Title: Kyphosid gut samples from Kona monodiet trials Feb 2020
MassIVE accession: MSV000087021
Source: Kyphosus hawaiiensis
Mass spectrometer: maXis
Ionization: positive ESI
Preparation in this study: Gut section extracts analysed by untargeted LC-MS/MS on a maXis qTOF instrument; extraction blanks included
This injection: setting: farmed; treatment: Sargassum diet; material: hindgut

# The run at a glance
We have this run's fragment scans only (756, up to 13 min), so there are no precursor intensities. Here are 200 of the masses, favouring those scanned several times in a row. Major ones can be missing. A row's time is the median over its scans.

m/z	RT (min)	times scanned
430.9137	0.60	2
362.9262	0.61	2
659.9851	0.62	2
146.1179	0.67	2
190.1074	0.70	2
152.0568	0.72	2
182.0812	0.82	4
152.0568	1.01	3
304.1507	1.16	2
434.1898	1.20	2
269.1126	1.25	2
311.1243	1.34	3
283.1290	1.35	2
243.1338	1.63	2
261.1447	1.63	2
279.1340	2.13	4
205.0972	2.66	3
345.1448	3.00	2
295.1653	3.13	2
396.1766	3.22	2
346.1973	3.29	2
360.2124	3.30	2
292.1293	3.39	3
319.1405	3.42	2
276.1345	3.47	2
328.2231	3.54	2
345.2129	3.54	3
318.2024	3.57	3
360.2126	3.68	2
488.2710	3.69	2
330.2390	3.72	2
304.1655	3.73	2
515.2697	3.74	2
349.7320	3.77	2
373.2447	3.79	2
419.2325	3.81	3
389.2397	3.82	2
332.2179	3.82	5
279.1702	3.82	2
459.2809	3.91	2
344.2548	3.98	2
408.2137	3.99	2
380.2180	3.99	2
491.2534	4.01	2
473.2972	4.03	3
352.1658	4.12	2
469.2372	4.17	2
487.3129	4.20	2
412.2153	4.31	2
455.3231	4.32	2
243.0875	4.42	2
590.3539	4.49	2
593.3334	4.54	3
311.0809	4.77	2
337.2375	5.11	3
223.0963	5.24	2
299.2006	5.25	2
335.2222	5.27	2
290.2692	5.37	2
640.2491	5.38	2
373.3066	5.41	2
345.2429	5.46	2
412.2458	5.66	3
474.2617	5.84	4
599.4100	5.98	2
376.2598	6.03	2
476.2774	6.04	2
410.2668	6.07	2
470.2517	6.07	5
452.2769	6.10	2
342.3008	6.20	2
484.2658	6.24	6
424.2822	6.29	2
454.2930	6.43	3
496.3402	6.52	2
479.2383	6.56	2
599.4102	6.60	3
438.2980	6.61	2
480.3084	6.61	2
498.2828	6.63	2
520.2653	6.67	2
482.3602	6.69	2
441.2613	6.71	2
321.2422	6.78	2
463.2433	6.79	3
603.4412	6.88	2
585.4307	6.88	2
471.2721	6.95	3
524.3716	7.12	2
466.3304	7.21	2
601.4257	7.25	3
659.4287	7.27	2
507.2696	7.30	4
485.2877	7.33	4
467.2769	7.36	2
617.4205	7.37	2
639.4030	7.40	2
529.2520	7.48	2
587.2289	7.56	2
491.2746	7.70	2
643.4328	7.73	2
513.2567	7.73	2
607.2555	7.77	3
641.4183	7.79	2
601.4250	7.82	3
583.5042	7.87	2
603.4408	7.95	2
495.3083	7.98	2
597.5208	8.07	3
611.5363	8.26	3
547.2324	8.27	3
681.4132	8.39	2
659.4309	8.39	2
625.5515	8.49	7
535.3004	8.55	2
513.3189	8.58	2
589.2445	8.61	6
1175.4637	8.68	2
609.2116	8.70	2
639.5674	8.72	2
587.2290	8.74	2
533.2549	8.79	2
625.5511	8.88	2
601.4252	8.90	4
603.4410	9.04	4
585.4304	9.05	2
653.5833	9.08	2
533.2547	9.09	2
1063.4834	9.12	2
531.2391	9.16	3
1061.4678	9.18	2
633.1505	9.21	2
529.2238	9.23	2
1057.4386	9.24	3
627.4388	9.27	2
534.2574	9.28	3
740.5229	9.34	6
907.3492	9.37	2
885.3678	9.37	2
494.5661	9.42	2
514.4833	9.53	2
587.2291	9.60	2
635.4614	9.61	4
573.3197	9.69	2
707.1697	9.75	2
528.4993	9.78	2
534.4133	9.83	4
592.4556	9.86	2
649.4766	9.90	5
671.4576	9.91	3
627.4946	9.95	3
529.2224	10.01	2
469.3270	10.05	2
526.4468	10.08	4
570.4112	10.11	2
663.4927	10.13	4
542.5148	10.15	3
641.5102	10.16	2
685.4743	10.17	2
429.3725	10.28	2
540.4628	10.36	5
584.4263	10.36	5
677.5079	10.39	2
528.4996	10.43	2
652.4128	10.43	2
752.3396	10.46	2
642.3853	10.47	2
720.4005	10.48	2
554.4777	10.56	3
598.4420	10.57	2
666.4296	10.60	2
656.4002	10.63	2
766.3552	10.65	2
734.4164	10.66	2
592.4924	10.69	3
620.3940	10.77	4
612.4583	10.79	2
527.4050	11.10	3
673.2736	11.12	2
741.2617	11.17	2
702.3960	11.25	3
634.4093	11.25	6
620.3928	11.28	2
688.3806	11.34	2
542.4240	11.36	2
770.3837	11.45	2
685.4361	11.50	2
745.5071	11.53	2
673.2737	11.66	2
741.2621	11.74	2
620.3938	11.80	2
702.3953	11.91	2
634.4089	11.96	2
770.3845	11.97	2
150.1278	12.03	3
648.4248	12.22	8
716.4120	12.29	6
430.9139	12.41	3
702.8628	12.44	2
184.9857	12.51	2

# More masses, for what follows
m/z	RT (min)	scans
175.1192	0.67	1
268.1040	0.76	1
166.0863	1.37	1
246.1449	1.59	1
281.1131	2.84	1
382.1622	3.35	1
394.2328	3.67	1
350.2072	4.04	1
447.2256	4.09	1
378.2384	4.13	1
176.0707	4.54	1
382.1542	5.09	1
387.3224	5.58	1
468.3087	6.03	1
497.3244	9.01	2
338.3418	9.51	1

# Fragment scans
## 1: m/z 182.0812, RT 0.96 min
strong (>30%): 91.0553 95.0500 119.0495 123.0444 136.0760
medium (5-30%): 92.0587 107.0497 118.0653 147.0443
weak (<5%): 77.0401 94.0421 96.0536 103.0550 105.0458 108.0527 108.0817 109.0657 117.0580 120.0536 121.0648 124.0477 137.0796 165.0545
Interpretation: [M+H]+ of Tyrosine (C9H11NO3); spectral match. NC(Cc1ccc(O)cc1)C(=O)O. Compound class: Carboxylic acids and derivatives.
Peak formulas, by exact mass: 91.0553 = C7H7+ benzyl/tropylium; 95.0500 = C6H7O+ (piece *c1ccc(O)cc1); 103.0550 = C8H7+ (loss of CH5NO3); 107.0497 = C7H7O+ hydroxybenzyl; 109.0657 = C7H9O+ (piece *Cc1ccc(O)cc1); 118.0653 = C8H8N+ (loss of CH2O2 + H2O); 119.0495 = C8H7O+ (loss of CH5NO2); 121.0648 = C8H9O+ (loss of CH3NO2); 123.0444 = C7H7O2+ (loss of C2H5NO); 136.0760 = C8H10NO+ tyrosine immonium; 147.0443 = C9H7O2+ (loss of H2O + NH3); 165.0545 = C9H9O3+ (loss of NH3)

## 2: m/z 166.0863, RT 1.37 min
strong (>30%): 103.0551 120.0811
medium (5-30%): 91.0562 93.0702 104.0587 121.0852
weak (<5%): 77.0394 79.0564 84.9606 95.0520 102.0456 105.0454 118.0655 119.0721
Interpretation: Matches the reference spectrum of Phenylalanine. Formula C9H11NO2, ion [M+H]+, structure NC(Cc1ccccc1)C(=O)O. (Organic acids and derivatives > Carboxylic acids and derivatives).
Peak formulas, by exact mass: 93.0702 = C7H9+ (piece *Cc1ccccc1); 103.0551 = C8H7+ (loss of CH5NO2); 120.0811 = C8H10N+ phenylalanine immonium

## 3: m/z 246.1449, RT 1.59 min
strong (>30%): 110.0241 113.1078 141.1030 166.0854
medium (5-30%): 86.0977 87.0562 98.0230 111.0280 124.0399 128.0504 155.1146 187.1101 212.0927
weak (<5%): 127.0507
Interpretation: [M+H]+ of C10H19N3O4; a weak lead is Asn-Leu, CC(C)CC(NC(=O)C(N)CC(N)=O)C(=O)O or something close to it. Likely class: Carboxylic acids and derivatives.
Peak formulas, by exact mass: 87.0562 = C3H7N2O+; 98.0230 = C4H4NO2+; 110.0241 = C5H4NO2+; 113.1078 = C6H13N2+; 124.0399 = C6H6NO2+; 127.0507 = C5H7N2O2+; 128.0504 = C9H6N+; 141.1030 = C7H13N2O+

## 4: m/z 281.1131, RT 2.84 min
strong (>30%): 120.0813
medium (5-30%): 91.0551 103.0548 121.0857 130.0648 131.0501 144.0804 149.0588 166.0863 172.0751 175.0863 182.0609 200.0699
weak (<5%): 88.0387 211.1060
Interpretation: C13H16N2O5, seen as [M+H]+. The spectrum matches Asp-Phe, NC(CC(=O)O)C(O)=NC(Cc1ccccc1)C(=O)O (MSI level 2). Belongs to Organic acids and derivatives / Carboxylic acids and derivatives.
Peak formulas, by exact mass: 88.0387 = C3H6NO2+; 91.0551 = C7H7+ benzyl/tropylium; 103.0548 = C8H7+; 120.0813 = C8H10N+ phenylalanine immonium; 130.0648 = C9H8N+; 131.0501 = C9H7O+; 144.0804 = C10H10N+; 166.0863 = C9H12NO2+; 175.0863 = C10H11N2O+; 182.0609 = C12H8NO+

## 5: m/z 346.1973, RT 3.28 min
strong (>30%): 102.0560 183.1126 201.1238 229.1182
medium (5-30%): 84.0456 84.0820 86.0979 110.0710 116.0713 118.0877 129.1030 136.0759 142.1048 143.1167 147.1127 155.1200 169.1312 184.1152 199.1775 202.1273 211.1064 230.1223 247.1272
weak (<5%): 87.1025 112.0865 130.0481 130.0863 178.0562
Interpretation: [M+H]+ of C15H27N3O6; a weak lead is Glu-Val-Val, CC(C)C(NC(=O)C(NC(=O)C(N)CCC(=O)O)C(C)C)C(=O)O or something close to it.
Ranked candidates for C15H27N3O6 [M+H]+: Glu-Val-Val, CC(C)C(NC(=O)C(NC(=O)C(N)CCC(=O)O)C(C)C)C(=O)O: 0.37; not listed: 0.63
Peak formulas, by exact mass: 84.0456 = C4H6NO+; 84.0820 = C5H10N+; 102.0560 = C4H8NO2+; 110.0710 = C5H8N3+; 112.0865 = C5H10N3+; 116.0713 = C5H10NO2+; 129.1030 = C6H13N2O+; 130.0863 = C6H12NO2+; 136.0759 = C8H10NO+; 147.1127 = C6H15N2O2+; 183.1126 = C9H15N2O2+; 201.1238 = C9H17N2O3+; 229.1182 = C10H17N2O4+

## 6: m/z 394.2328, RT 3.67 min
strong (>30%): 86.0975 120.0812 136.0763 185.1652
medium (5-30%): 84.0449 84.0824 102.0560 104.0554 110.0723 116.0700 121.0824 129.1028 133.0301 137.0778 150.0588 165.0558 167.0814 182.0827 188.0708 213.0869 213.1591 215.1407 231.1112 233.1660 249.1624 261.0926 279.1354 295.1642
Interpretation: [M+H]+ of C20H31N3O5; a weak lead is Leu-Val-Tyr, CC(C)CC(N)C(=O)NC(C(=O)NC(Cc1ccc(O)cc1)C(=O)O)C(C)C or something close to it. Likely class: Polypeptides.
Peak formulas, by exact mass: 84.0449 = C4H6NO+; 86.0975 = C5H12N+; 102.0560 = C4H8NO2+; 110.0723 = C5H8N3+; 116.0700 = C5H10NO2+; 120.0812 = C8H10N+; 129.1028 = C6H13N2O+; 136.0763 = C8H10NO+; 165.0558 = C9H9O3+; 167.0814 = C8H11N2O2+; 185.1652 = C10H21N2O+; 188.0708 = C11H10NO2+; 213.0869 = C9H13N2O4+; 233.1660 = C14H21N2O+; 279.1354 = C14H19N2O4+

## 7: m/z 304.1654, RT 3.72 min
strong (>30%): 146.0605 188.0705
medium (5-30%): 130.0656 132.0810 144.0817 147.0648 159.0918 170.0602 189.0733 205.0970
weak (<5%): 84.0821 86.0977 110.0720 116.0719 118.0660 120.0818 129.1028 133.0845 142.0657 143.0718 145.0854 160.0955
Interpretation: [M+H]+ of C16H21N3O3; a weak lead is Val-trp, CC(C)C(N)C(=O)NC(Cc1c[nH]c2ccccc12)C(=O)O or something close to it. Likely class: Carboxylic acids and derivatives.
Peak formulas, by exact mass: 118.0660 = C8H8N+; 120.0818 = C8H10N+; 130.0656 = C9H8N+; 132.0810 = C9H10N+; 144.0817 = C10H10N+; 146.0605 = C9H8NO+; 159.0918 = C10H11N2+; 170.0602 = C11H8NO+; 188.0705 = C11H10NO2+; 205.0970 = C11H13N2O2+ (loss of C5H9NO)

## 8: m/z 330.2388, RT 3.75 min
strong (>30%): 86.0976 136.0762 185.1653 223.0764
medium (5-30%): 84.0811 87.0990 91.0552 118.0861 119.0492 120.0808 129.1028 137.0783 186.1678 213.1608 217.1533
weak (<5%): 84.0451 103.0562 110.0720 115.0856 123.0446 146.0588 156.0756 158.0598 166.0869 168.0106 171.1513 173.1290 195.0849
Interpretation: [M+H]+ of C16H31N3O4; a weak lead is Ile-Val-Val, CCC(C)C(N)C(=O)NC(C(=O)NC(C(=O)O)C(C)C)C(C)C or something close to it.
Ranked candidates for C16H31N3O4 [M+H]+: Ile-Val-Val, CCC(C)C(N)C(=O)NC(C(=O)NC(C(=O)O)C(C)C)C(C)C: 0.17; Leu-Val-Val, CC(C)CC(N)C(=O)NC(C(=O)NC(C(=O)O)C(C)C)C(C)C: 0.09; Val-Leu-Val, CC(C)CC(NC(=O)C(N)C(C)C)C(=O)NC(C(=O)O)C(C)C: 0.03; not listed: 0.71
Peak formulas, by exact mass: 84.0451 = C4H6NO+; 84.0811 = C5H10N+; 86.0976 = C5H12N+; 91.0552 = C7H7+; 118.0861 = C5H12NO2+; 119.0492 = C8H7O+; 120.0808 = C8H10N+; 123.0446 = C7H7O2+; 129.1028 = C6H13N2O+; 136.0762 = C8H10NO+; 158.0598 = C10H8NO+; 166.0869 = C9H12NO2+; 185.1653 = C10H21N2O+; 213.1608 = C11H21N2O2+

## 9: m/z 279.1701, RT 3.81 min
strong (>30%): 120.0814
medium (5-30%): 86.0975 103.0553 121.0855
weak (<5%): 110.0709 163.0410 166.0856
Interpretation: [M+H]+ of C15H22N2O3; a weak lead is H-Phe-Leu-OH, CC(C)CC(NC(=O)C(N)Cc1ccccc1)C(=O)O or something close to it. Likely class: Carboxylic acids and derivatives.
Peak formulas, by exact mass: 86.0975 = C5H12N+; 103.0553 = C8H7+; 120.0814 = C8H10N+

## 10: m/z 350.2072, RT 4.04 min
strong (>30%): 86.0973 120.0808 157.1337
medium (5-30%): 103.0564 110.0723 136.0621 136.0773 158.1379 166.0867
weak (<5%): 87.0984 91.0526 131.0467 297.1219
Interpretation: [M+H]+ of C18H27N3O4; a weak lead is Ile-Ala-Phe, CCC(C)C(N)C(=O)NC(C)C(=O)NC(Cc1ccccc1)C(=O)O or something close to it. Likely class: Polypeptides.
Peak formulas, by exact mass: 86.0973 = C5H12N+; 110.0723 = C5H8N3+; 120.0808 = C8H10N+; 157.1337 = C8H17N2O+; 166.0867 = C9H12NO2+

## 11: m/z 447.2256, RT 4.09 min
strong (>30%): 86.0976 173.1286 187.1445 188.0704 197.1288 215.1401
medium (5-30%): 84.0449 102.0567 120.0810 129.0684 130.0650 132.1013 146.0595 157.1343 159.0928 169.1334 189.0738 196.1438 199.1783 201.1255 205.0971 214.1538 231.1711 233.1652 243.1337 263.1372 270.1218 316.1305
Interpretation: [M+H]+ of C22H30N4O6; a weak lead is CCC(C)C(NC(=O)C(N)CCC(=O)O)C(=O)NC(Cc1c[nH]c2ccccc12)C(=O)O or something close to it. Likely class: Polypeptides.
Peak formulas, by exact mass: 84.0449 = C4H6NO+; 86.0976 = C5H12N+; 120.0810 = C8H10N+; 130.0650 = C9H8N+; 157.1343 = C8H17N2O+; 159.0928 = C10H11N2+; 169.1334 = C9H17N2O+; 173.1286 = C8H17N2O2+; 187.1445 = C9H19N2O2+; 188.0704 = C11H10NO2+; 197.1288 = C10H17N2O2+; 205.0971 = C11H13N2O2+; 215.1401 = C10H19N2O3+; 231.1711 = C11H23N2O3+; 233.1652 = C14H21N2O+; 243.1337 = C11H19N2O4+; 270.1218 = C12H18N2O5+•; 316.1305 = C16H18N3O4+

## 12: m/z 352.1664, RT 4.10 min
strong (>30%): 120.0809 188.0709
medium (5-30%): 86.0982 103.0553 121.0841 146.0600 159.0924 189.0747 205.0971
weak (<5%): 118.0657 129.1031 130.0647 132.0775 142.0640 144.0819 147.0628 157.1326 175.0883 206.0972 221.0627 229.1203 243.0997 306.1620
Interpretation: C20H21N3O3, seen as [M+H]+. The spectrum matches H-phe-trp-oh, N(C(=O)C(N)Cc1ccccc1)C(Cc1c[nH]c2ccccc12)C(=O)O (MSI level 2). (Organic acids and derivatives / Carboxylic acids and derivatives).
Peak formulas, by exact mass: 103.0553 = C8H7+; 118.0657 = C8H8N+; 120.0809 = C8H10N+ phenylalanine immonium; 129.1031 = C6H13N2O+; 130.0647 = C9H8N+ indolylmethyl (quinolinium); 132.0775 = C4H10N3O2+; 144.0819 = C10H10N+; 146.0600 = C9H8NO+; 159.0924 = C10H11N2+ tryptophan immonium; 188.0709 = C11H10NO2+ (piece *C(Cc1c[nH]c2ccccc12)C(=O)O); 205.0971 = C11H13N2O2+ (piece *NC(Cc1c[nH]c2ccccc12)C(=O)O); 206.0972 = C15H12N+

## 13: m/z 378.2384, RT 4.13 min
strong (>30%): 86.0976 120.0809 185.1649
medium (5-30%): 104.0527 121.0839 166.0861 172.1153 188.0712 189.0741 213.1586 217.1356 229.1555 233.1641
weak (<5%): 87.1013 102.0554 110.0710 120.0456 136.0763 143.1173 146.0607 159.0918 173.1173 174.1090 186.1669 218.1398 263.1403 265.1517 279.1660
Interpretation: [M+H]+ of C20H31N3O4; a weak lead is Phe-Leu-Val, CC(C)CC(NC(=O)C(N)Cc1ccccc1)C(=O)NC(C(=O)O)C(C)C or something close to it. This scan alone may not settle the call.
Peak formulas, by exact mass: 86.0976 = C5H12N+; 120.0809 = C8H10N+; 143.1173 = C7H15N2O+; 146.0607 = C9H8NO+; 159.0918 = C10H11N2+; 166.0861 = C9H12NO2+; 185.1649 = C10H21N2O+; 188.0712 = C11H10NO2+; 229.1555 = C11H21N2O3+

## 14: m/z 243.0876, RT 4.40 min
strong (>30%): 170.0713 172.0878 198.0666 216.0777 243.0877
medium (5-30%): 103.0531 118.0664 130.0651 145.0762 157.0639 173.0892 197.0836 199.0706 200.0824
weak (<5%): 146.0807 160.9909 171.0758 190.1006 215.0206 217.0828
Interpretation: [M+H]+ of lumichrome (C12H10N4O2); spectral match. c1(C)cc2nc3c(=O)[nH]c(=O)[nH]c3nc2cc1C. Belongs to Organoheterocyclic compounds > Pteridines and derivatives.
Peak formulas, by exact mass: 118.0664 = C8H8N+; 130.0651 = C9H8N+; 145.0762 = C9H9N2+ (loss of C3H2N2O2); 170.0713 = C10H8N3+ (loss of C2H3NO2); 172.0878 = C10H10N3+ (loss of C2HNO2); 197.0836 = C11H9N4+ (loss of CH2O2); 198.0666 = C11H8N3O+ (loss of CH3NO); 200.0824 = C11H10N3O+ (loss of HNCO); 216.0777 = C11H10N3O2+ (loss of HCN); 243.0877 = C12H11N4O2+ (precursor)

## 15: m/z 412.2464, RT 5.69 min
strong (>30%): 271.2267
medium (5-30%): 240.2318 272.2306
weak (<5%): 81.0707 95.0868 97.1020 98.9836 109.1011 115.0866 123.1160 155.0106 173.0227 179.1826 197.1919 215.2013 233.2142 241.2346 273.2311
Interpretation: Lipid: LPE 13:0 (C18H38NO7P, [M+H]+).
Peak formulas, by exact mass: 155.0106 = C3H8O5P+; 240.2318 = C15H30NO+; 271.2267 = C16H31O3+

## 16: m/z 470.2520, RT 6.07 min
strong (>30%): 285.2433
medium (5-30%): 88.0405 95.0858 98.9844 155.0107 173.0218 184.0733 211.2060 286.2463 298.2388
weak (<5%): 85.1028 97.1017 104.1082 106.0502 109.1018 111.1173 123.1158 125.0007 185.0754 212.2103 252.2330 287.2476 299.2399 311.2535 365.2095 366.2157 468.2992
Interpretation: Likely the lipid LPS 14:0 (C20H40NO9P, [M+H]+).
Peak formulas, by exact mass: 88.0405 = C3H6NO2+; 95.0858 = C7H11+; 98.9844 = H4O4P+; 104.1082 = C5H14NO+; 155.0107 = C3H8O5P+; 173.0218 = C3H10O6P+; 184.0733 = C5H15NO4P+; 211.2060 = C14H27O+; 285.2433 = C17H33O3+; 298.2388 = C17H32NO3+

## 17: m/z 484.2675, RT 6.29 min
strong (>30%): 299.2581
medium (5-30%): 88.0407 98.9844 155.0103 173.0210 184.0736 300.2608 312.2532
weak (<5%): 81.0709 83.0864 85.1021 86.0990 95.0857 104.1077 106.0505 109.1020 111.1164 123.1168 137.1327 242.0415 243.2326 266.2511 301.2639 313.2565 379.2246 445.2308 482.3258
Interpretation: A weak lead: LPS 15:0, C21H42NO9P, [M+H]+.
Peak formulas, by exact mass: 98.9844 = H4O4P+; 155.0103 = C3H8O5P+; 173.0210 = C3H10O6P+; 184.0736 = C5H15NO4P+; 299.2581 = C18H35O3+; 312.2532 = C18H34NO3+

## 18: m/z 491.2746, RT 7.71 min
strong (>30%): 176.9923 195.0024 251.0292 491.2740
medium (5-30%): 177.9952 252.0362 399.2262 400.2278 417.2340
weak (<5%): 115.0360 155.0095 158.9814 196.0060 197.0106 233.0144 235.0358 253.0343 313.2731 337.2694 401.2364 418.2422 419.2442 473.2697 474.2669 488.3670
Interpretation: A weak lead: LPG O-16:1, C22H45O8P, [M+Na]+.
Peak formulas, by exact mass: 176.9923 = C3H7NaO5P+; 251.0292 = C6H13NaO7P+; 491.2740 = C22H45NaO8P+ (precursor)

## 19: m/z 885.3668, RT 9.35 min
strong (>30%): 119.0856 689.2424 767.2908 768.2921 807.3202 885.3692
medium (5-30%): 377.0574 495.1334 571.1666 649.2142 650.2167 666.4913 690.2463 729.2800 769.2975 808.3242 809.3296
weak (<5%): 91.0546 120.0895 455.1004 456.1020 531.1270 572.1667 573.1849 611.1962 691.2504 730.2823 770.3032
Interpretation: Tentatively CC(C)(c1ccccc1)c1ccc(OP2(=O)OCC3(CO2)COP(=O)(Oc2ccc(C(C)(C)c4ccccc4)cc2C(C)(C)c2ccccc2)OC3)c(C(C)(C)c2ccccc2)c1 (C53H58O8P2, [M+H]+).
Ranked candidates for C53H58O8P2 [M+H]+: CC(C)(c1ccccc1)c1ccc(OP2(=O)OCC3(CO2)COP(=O)(Oc2ccc(C(C)(C)c4ccccc4)cc2C(C)(C)c2ccccc2)OC3)c(C(C)(C)c2ccccc2)c1: 0.55; not listed: 0.45
Peak formulas, by exact mass: 91.0546 = C7H7+; 119.0856 = C9H11+; 377.0574 = C21H14O5P+; 495.1334 = C23H29O8P2+; 531.1270 = C33H25O3P2+; 611.1962 = C32H37O8P2+; 689.2424 = C38H43O8P2+; 767.2908 = C44H49O8P2+; 768.2921 = C51H46O3P2+•; 885.3692 = C53H59O8P2+ (precursor)

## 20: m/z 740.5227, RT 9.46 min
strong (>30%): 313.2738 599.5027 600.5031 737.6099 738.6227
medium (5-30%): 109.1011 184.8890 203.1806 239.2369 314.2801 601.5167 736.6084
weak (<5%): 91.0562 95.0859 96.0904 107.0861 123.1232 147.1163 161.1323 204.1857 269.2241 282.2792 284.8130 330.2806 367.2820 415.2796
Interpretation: Fragments are those of a phosphatidylethanolamine. Mass fits PE 36:4, C41H74NO8P, as [M+H]+.
Peak formulas, by exact mass: 95.0859 = C7H11+; 109.1011 = C8H13+; 161.1323 = C12H17+; 203.1806 = C15H23+; 239.2369 = C16H31O+; 282.2792 = C18H36NO+; 313.2738 = C19H37O3+; 330.2806 = C22H36NO+

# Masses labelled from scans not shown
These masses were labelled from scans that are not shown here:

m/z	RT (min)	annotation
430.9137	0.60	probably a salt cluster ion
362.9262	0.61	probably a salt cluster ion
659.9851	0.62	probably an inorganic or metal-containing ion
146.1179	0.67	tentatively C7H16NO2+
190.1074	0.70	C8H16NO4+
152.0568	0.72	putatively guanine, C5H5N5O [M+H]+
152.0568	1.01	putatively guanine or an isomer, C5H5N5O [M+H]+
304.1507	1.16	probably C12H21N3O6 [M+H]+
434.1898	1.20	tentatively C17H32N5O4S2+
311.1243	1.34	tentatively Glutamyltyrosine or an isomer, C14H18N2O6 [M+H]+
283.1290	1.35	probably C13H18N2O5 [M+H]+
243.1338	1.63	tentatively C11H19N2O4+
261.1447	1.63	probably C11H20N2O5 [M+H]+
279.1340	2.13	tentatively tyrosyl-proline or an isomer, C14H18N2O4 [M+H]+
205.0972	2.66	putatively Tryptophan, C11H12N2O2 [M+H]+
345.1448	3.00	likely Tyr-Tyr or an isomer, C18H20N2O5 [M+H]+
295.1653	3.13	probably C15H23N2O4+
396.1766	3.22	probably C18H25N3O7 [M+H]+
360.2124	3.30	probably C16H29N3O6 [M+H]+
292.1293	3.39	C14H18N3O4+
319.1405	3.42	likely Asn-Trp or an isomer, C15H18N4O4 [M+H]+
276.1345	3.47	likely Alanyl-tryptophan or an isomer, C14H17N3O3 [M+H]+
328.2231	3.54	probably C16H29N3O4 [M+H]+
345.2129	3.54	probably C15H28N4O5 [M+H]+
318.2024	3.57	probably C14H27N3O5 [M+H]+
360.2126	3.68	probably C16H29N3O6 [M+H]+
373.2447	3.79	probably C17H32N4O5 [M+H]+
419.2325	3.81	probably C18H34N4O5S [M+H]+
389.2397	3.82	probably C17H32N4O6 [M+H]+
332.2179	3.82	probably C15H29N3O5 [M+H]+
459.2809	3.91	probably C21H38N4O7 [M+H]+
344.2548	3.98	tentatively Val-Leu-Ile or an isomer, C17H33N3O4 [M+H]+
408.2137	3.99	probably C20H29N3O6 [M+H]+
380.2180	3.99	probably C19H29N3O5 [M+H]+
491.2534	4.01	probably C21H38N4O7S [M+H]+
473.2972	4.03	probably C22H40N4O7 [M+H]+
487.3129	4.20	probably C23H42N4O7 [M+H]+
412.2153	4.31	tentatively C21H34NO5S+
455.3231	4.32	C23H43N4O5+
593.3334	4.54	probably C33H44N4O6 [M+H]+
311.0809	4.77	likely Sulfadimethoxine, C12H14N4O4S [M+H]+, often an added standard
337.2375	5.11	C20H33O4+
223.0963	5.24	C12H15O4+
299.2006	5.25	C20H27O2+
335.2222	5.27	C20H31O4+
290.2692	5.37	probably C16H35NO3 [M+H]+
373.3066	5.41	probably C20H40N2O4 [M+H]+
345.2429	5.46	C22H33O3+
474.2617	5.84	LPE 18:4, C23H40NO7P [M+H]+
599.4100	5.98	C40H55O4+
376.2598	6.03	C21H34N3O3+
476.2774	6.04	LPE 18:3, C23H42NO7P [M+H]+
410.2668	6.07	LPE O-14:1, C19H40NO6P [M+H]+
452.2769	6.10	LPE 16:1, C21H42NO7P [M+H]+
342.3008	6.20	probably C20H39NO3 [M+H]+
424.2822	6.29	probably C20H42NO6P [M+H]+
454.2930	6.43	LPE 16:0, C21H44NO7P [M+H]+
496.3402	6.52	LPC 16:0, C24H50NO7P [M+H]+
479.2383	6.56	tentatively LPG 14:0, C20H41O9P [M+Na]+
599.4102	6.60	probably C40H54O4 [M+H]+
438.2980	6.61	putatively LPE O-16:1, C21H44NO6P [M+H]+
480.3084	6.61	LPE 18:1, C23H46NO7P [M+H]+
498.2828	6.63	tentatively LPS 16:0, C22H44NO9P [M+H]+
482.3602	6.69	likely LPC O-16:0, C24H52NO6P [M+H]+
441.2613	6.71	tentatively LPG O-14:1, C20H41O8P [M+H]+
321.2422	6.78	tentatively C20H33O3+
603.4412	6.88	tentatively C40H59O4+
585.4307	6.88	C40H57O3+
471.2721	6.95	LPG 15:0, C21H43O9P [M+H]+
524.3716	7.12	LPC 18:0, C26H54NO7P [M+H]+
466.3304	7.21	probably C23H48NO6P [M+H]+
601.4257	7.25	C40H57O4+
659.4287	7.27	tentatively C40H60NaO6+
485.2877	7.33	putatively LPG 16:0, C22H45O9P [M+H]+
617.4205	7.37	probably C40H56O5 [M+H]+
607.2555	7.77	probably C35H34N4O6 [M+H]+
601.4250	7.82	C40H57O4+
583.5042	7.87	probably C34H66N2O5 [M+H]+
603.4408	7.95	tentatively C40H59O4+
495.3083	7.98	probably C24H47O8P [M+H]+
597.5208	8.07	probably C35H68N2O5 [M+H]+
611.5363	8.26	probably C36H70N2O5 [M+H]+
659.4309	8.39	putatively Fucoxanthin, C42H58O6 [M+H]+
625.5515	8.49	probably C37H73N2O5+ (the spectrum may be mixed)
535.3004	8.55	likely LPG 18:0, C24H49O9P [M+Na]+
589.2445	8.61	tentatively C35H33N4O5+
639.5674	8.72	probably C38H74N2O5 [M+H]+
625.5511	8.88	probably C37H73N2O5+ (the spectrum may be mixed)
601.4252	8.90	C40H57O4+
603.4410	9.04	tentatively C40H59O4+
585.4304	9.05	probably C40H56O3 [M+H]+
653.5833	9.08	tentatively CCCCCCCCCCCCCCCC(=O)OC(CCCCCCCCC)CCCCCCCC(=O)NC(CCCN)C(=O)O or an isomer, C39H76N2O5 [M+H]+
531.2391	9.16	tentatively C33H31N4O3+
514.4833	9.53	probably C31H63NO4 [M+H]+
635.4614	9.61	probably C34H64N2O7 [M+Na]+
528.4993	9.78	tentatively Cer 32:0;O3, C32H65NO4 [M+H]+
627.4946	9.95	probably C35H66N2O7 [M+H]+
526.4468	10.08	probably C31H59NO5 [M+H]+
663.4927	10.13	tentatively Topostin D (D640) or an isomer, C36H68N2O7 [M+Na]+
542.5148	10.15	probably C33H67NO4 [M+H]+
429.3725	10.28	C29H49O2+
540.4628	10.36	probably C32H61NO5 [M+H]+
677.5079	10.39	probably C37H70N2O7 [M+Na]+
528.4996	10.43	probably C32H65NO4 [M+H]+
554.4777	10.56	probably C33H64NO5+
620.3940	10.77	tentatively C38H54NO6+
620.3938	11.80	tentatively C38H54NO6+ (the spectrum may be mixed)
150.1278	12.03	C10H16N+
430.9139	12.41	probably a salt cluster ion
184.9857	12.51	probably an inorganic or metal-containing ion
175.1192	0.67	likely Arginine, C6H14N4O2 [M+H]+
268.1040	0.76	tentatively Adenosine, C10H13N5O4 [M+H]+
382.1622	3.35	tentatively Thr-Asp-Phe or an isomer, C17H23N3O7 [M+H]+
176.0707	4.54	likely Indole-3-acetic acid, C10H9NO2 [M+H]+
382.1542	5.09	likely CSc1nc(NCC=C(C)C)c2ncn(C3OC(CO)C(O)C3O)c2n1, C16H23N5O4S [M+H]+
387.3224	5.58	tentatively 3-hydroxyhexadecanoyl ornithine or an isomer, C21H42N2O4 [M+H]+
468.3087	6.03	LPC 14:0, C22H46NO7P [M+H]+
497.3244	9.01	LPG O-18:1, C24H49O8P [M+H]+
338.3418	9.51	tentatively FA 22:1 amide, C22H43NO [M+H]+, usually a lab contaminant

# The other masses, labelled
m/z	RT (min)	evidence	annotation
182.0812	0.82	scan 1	putatively Tyrosine, C9H11NO3 [M+H]+
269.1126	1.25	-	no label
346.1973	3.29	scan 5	tentatively Glu-Val-Val or an isomer, C15H27N3O6 [M+H]+
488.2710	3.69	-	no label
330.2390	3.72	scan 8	tentatively Ile-Val-Val or an isomer, C16H31N3O4 [M+H]+
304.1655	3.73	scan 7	tentatively Val-trp or an isomer, C16H21N3O3 [M+H]+
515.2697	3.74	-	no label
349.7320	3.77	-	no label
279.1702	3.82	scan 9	tentatively H-Phe-Leu-OH or an isomer, C15H22N2O3 [M+H]+
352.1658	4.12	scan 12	putatively H-phe-trp-oh, C20H21N3O3 [M+H]+
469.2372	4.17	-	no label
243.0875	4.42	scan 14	putatively lumichrome, C12H10N4O2 [M+H]+
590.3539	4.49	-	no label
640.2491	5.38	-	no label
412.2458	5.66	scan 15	LPE 13:0, C18H38NO7P [M+H]+
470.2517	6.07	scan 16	likely LPS 14:0, C20H40NO9P [M+H]+
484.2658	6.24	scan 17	tentatively LPS 15:0, C21H42NO9P [M+H]+
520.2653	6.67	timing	probably [M+Na]+ of the molecule that gives 498.2828 (tentatively LPS 16:0)
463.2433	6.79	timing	probably [M+Na]+ of the molecule that gives 441.2613 (tentatively LPG O-14:1)
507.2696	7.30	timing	probably [M+Na]+ of the molecule that gives 485.2877 (putatively LPG 16:0)
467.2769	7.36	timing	probably [M+H-H2O]+ of the molecule that gives 485.2877 (putatively LPG 16:0)
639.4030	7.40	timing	probably [M+Na]+ of the molecule that gives 617.4205 (C40H56O5)
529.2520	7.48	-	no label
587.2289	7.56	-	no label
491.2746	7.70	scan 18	tentatively LPG O-16:1, C22H45O8P [M+Na]+
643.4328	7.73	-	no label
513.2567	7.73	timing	probably [M+2Na-H]+ of the molecule that gives 491.2746 (tentatively LPG O-16:1)
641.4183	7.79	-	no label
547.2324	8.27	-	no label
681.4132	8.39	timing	probably [M+Na]+ of the molecule that gives 659.4309 (putatively Fucoxanthin)
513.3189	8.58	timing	probably [M+H]+ of the molecule that gives 535.3004 (likely LPG 18:0)
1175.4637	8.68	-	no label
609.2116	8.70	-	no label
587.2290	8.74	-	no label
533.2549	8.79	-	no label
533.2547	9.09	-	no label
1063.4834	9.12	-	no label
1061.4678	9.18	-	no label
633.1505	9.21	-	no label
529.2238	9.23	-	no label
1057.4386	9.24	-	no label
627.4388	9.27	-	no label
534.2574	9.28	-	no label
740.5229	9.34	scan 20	PE 36:4, C41H74NO8P [M+H]+
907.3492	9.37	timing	probably [M+Na]+ of the molecule that gives 885.3678 (C53H58O8P2), usually a lab contaminant
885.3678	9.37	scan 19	tentatively CC(C)(c1ccccc1)c1ccc(OP2(=O)OCC3(CO2)COP(=O)(Oc2ccc(C(C)(C)c4ccccc4)cc2C(C)(C)c2ccccc2)OC3)c(C(C)(C)c2ccccc2)c1, C53H58O8P2 [M+H]+, usually a lab contaminant
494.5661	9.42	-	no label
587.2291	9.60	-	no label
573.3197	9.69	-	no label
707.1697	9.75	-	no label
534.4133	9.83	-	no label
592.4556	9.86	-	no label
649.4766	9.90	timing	probably [M+Na]+ of the molecule that gives 627.4946 (C35H66N2O7)
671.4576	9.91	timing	probably [M+2Na-H]+ of the molecule that gives 627.4946 (C35H66N2O7)
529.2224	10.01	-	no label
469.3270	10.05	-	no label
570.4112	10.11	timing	probably [M+2Na-H]+ of the molecule that gives 526.4468 (C31H59NO5)
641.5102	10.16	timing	probably [M+H]+ of the molecule that gives 663.4927 (tentatively Topostin D (D640) or an isomer)
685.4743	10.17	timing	probably [M+2Na-H]+ of the molecule that gives 663.4927 (tentatively Topostin D (D640) or an isomer)
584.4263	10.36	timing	probably [M+2Na-H]+ of the molecule that gives 540.4628 (C32H61NO5)
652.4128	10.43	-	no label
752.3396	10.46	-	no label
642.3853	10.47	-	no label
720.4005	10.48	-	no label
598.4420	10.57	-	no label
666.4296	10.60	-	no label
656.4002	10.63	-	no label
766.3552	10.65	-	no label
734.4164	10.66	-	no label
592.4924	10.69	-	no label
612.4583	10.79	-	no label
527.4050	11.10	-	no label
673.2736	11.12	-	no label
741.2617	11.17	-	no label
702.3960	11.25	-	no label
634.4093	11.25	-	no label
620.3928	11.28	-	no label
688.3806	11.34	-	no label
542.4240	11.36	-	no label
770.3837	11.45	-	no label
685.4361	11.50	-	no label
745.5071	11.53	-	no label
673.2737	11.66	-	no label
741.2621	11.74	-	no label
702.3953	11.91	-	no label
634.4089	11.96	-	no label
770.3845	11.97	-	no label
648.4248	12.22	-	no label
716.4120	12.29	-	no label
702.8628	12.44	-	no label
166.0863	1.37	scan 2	putatively Phenylalanine, C9H11NO2 [M+H]+
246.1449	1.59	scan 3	tentatively Asn-Leu or an isomer, C10H19N3O4 [M+H]+
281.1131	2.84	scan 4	putatively Asp-Phe, C13H16N2O5 [M+H]+
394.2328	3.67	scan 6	tentatively Leu-Val-Tyr or an isomer, C20H31N3O5 [M+H]+
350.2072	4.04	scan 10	tentatively Ile-Ala-Phe or an isomer, C18H27N3O4 [M+H]+
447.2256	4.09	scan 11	tentatively CCC(C)C(NC(=O)C(N)CCC(=O)O)C(=O)NC(Cc1c[nH]c2ccccc12)C(=O)O or an isomer, C22H30N4O6 [M+H]+
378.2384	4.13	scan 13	tentatively Phe-Leu-Val or an isomer, C20H31N3O4 [M+H]+

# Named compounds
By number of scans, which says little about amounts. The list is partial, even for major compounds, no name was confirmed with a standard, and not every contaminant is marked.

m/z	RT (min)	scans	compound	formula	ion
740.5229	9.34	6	PE 36:4	C41H74NO8P	[M+H]+
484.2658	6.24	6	tentatively LPS 15:0	C21H42NO9P	[M+H]+
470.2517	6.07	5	likely LPS 14:0	C20H40NO9P	[M+H]+
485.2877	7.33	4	putatively LPG 16:0	C22H45O9P	[M+H]+
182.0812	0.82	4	putatively Tyrosine	C9H11NO3	[M+H]+
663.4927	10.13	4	tentatively Topostin D (D640) or an isomer	C36H68N2O7	[M+Na]+
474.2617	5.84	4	LPE 18:4	C23H40NO7P	[M+H]+
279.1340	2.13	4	tentatively tyrosyl-proline or an isomer	C14H18N2O4	[M+H]+
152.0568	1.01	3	putatively guanine or an isomer	C5H5N5O	[M+H]+
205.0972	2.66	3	putatively Tryptophan	C11H12N2O2	[M+H]+
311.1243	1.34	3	tentatively Glutamyltyrosine or an isomer	C14H18N2O6	[M+H]+
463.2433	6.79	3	tentatively LPG O-14:1	C20H41O8P	probably [M+Na]+
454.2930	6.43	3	LPE 16:0	C21H44NO7P	[M+H]+
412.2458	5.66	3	LPE 13:0	C18H38NO7P	[M+H]+
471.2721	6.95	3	LPG 15:0	C21H43O9P	[M+H]+
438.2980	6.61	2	putatively LPE O-16:1	C21H44NO6P	[M+H]+
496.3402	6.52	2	LPC 16:0	C24H50NO7P	[M+H]+
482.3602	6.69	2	likely LPC O-16:0	C24H52NO6P	[M+H]+
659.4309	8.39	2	putatively Fucoxanthin	C42H58O6	[M+H]+
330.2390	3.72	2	tentatively Ile-Val-Val or an isomer	C16H31N3O4	[M+H]+
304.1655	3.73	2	tentatively Val-trp or an isomer	C16H21N3O3	[M+H]+
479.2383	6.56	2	tentatively LPG 14:0	C20H41O9P	[M+Na]+
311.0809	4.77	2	likely Sulfadimethoxine, often an added standard	C12H14N4O4S	[M+H]+
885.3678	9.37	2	tentatively CC(C)(c1ccccc1)c1ccc(OP2(=O)OCC3(CO2)COP(=O)(Oc2ccc(C(C)(C)c4ccccc4)cc2C(C)(C)c2ccccc2)OC3)c(C(C)(C)c2ccccc2)c1, usually a lab contaminant	C53H58O8P2	[M+H]+
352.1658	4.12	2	putatively H-phe-trp-oh	C20H21N3O3	[M+H]+
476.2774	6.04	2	LPE 18:3	C23H42NO7P	[M+H]+
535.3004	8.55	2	likely LPG 18:0	C24H49O9P	[M+Na]+
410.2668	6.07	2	LPE O-14:1	C19H40NO6P	[M+H]+
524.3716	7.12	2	LPC 18:0	C26H54NO7P	[M+H]+
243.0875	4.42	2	putatively lumichrome	C12H10N4O2	[M+H]+
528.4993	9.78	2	tentatively Cer 32:0;O3	C32H65NO4	[M+H]+
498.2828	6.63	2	tentatively LPS 16:0	C22H44NO9P	[M+H]+
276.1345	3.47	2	likely Alanyl-tryptophan or an isomer	C14H17N3O3	[M+H]+
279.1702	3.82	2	tentatively H-Phe-Leu-OH or an isomer	C15H22N2O3	[M+H]+
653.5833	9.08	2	tentatively CCCCCCCCCCCCCCCC(=O)OC(CCCCCCCCC)CCCCCCCC(=O)NC(CCCN)C(=O)O or an isomer	C39H76N2O5	[M+H]+
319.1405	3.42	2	likely Asn-Trp or an isomer	C15H18N4O4	[M+H]+
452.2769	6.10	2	LPE 16:1	C21H42NO7P	[M+H]+
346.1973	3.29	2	tentatively Glu-Val-Val or an isomer	C15H27N3O6	[M+H]+
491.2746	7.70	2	tentatively LPG O-16:1	C22H45O8P	[M+Na]+
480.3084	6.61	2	LPE 18:1	C23H46NO7P	[M+H]+
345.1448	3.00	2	likely Tyr-Tyr or an isomer	C18H20N2O5	[M+H]+
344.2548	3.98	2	tentatively Val-Leu-Ile or an isomer	C17H33N3O4	[M+H]+
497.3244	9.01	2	LPG O-18:1	C24H49O8P	[M+H]+
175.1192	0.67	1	likely Arginine	C6H14N4O2	[M+H]+
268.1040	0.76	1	tentatively Adenosine	C10H13N5O4	[M+H]+
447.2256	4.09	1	tentatively CCC(C)C(NC(=O)C(N)CCC(=O)O)C(=O)NC(Cc1c[nH]c2ccccc12)C(=O)O or an isomer	C22H30N4O6	[M+H]+
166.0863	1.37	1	putatively Phenylalanine	C9H11NO2	[M+H]+
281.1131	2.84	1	putatively Asp-Phe	C13H16N2O5	[M+H]+
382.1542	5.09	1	likely CSc1nc(NCC=C(C)C)c2ncn(C3OC(CO)C(O)C3O)c2n1	C16H23N5O4S	[M+H]+
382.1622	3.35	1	tentatively Thr-Asp-Phe or an isomer	C17H23N3O7	[M+H]+
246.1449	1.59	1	tentatively Asn-Leu or an isomer	C10H19N3O4	[M+H]+
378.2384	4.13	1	tentatively Phe-Leu-Val or an isomer	C20H31N3O4	[M+H]+
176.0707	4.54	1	likely Indole-3-acetic acid	C10H9NO2	[M+H]+
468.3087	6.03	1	LPC 14:0	C22H46NO7P	[M+H]+
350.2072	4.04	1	tentatively Ile-Ala-Phe or an isomer	C18H27N3O4	[M+H]+
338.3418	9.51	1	tentatively FA 22:1 amide, usually a lab contaminant	C22H43NO	[M+H]+
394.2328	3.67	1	tentatively Leu-Val-Tyr or an isomer	C20H31N3O5	[M+H]+
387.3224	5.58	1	tentatively 3-hydroxyhexadecanoyl ornithine or an isomer	C21H42N2O4	[M+H]+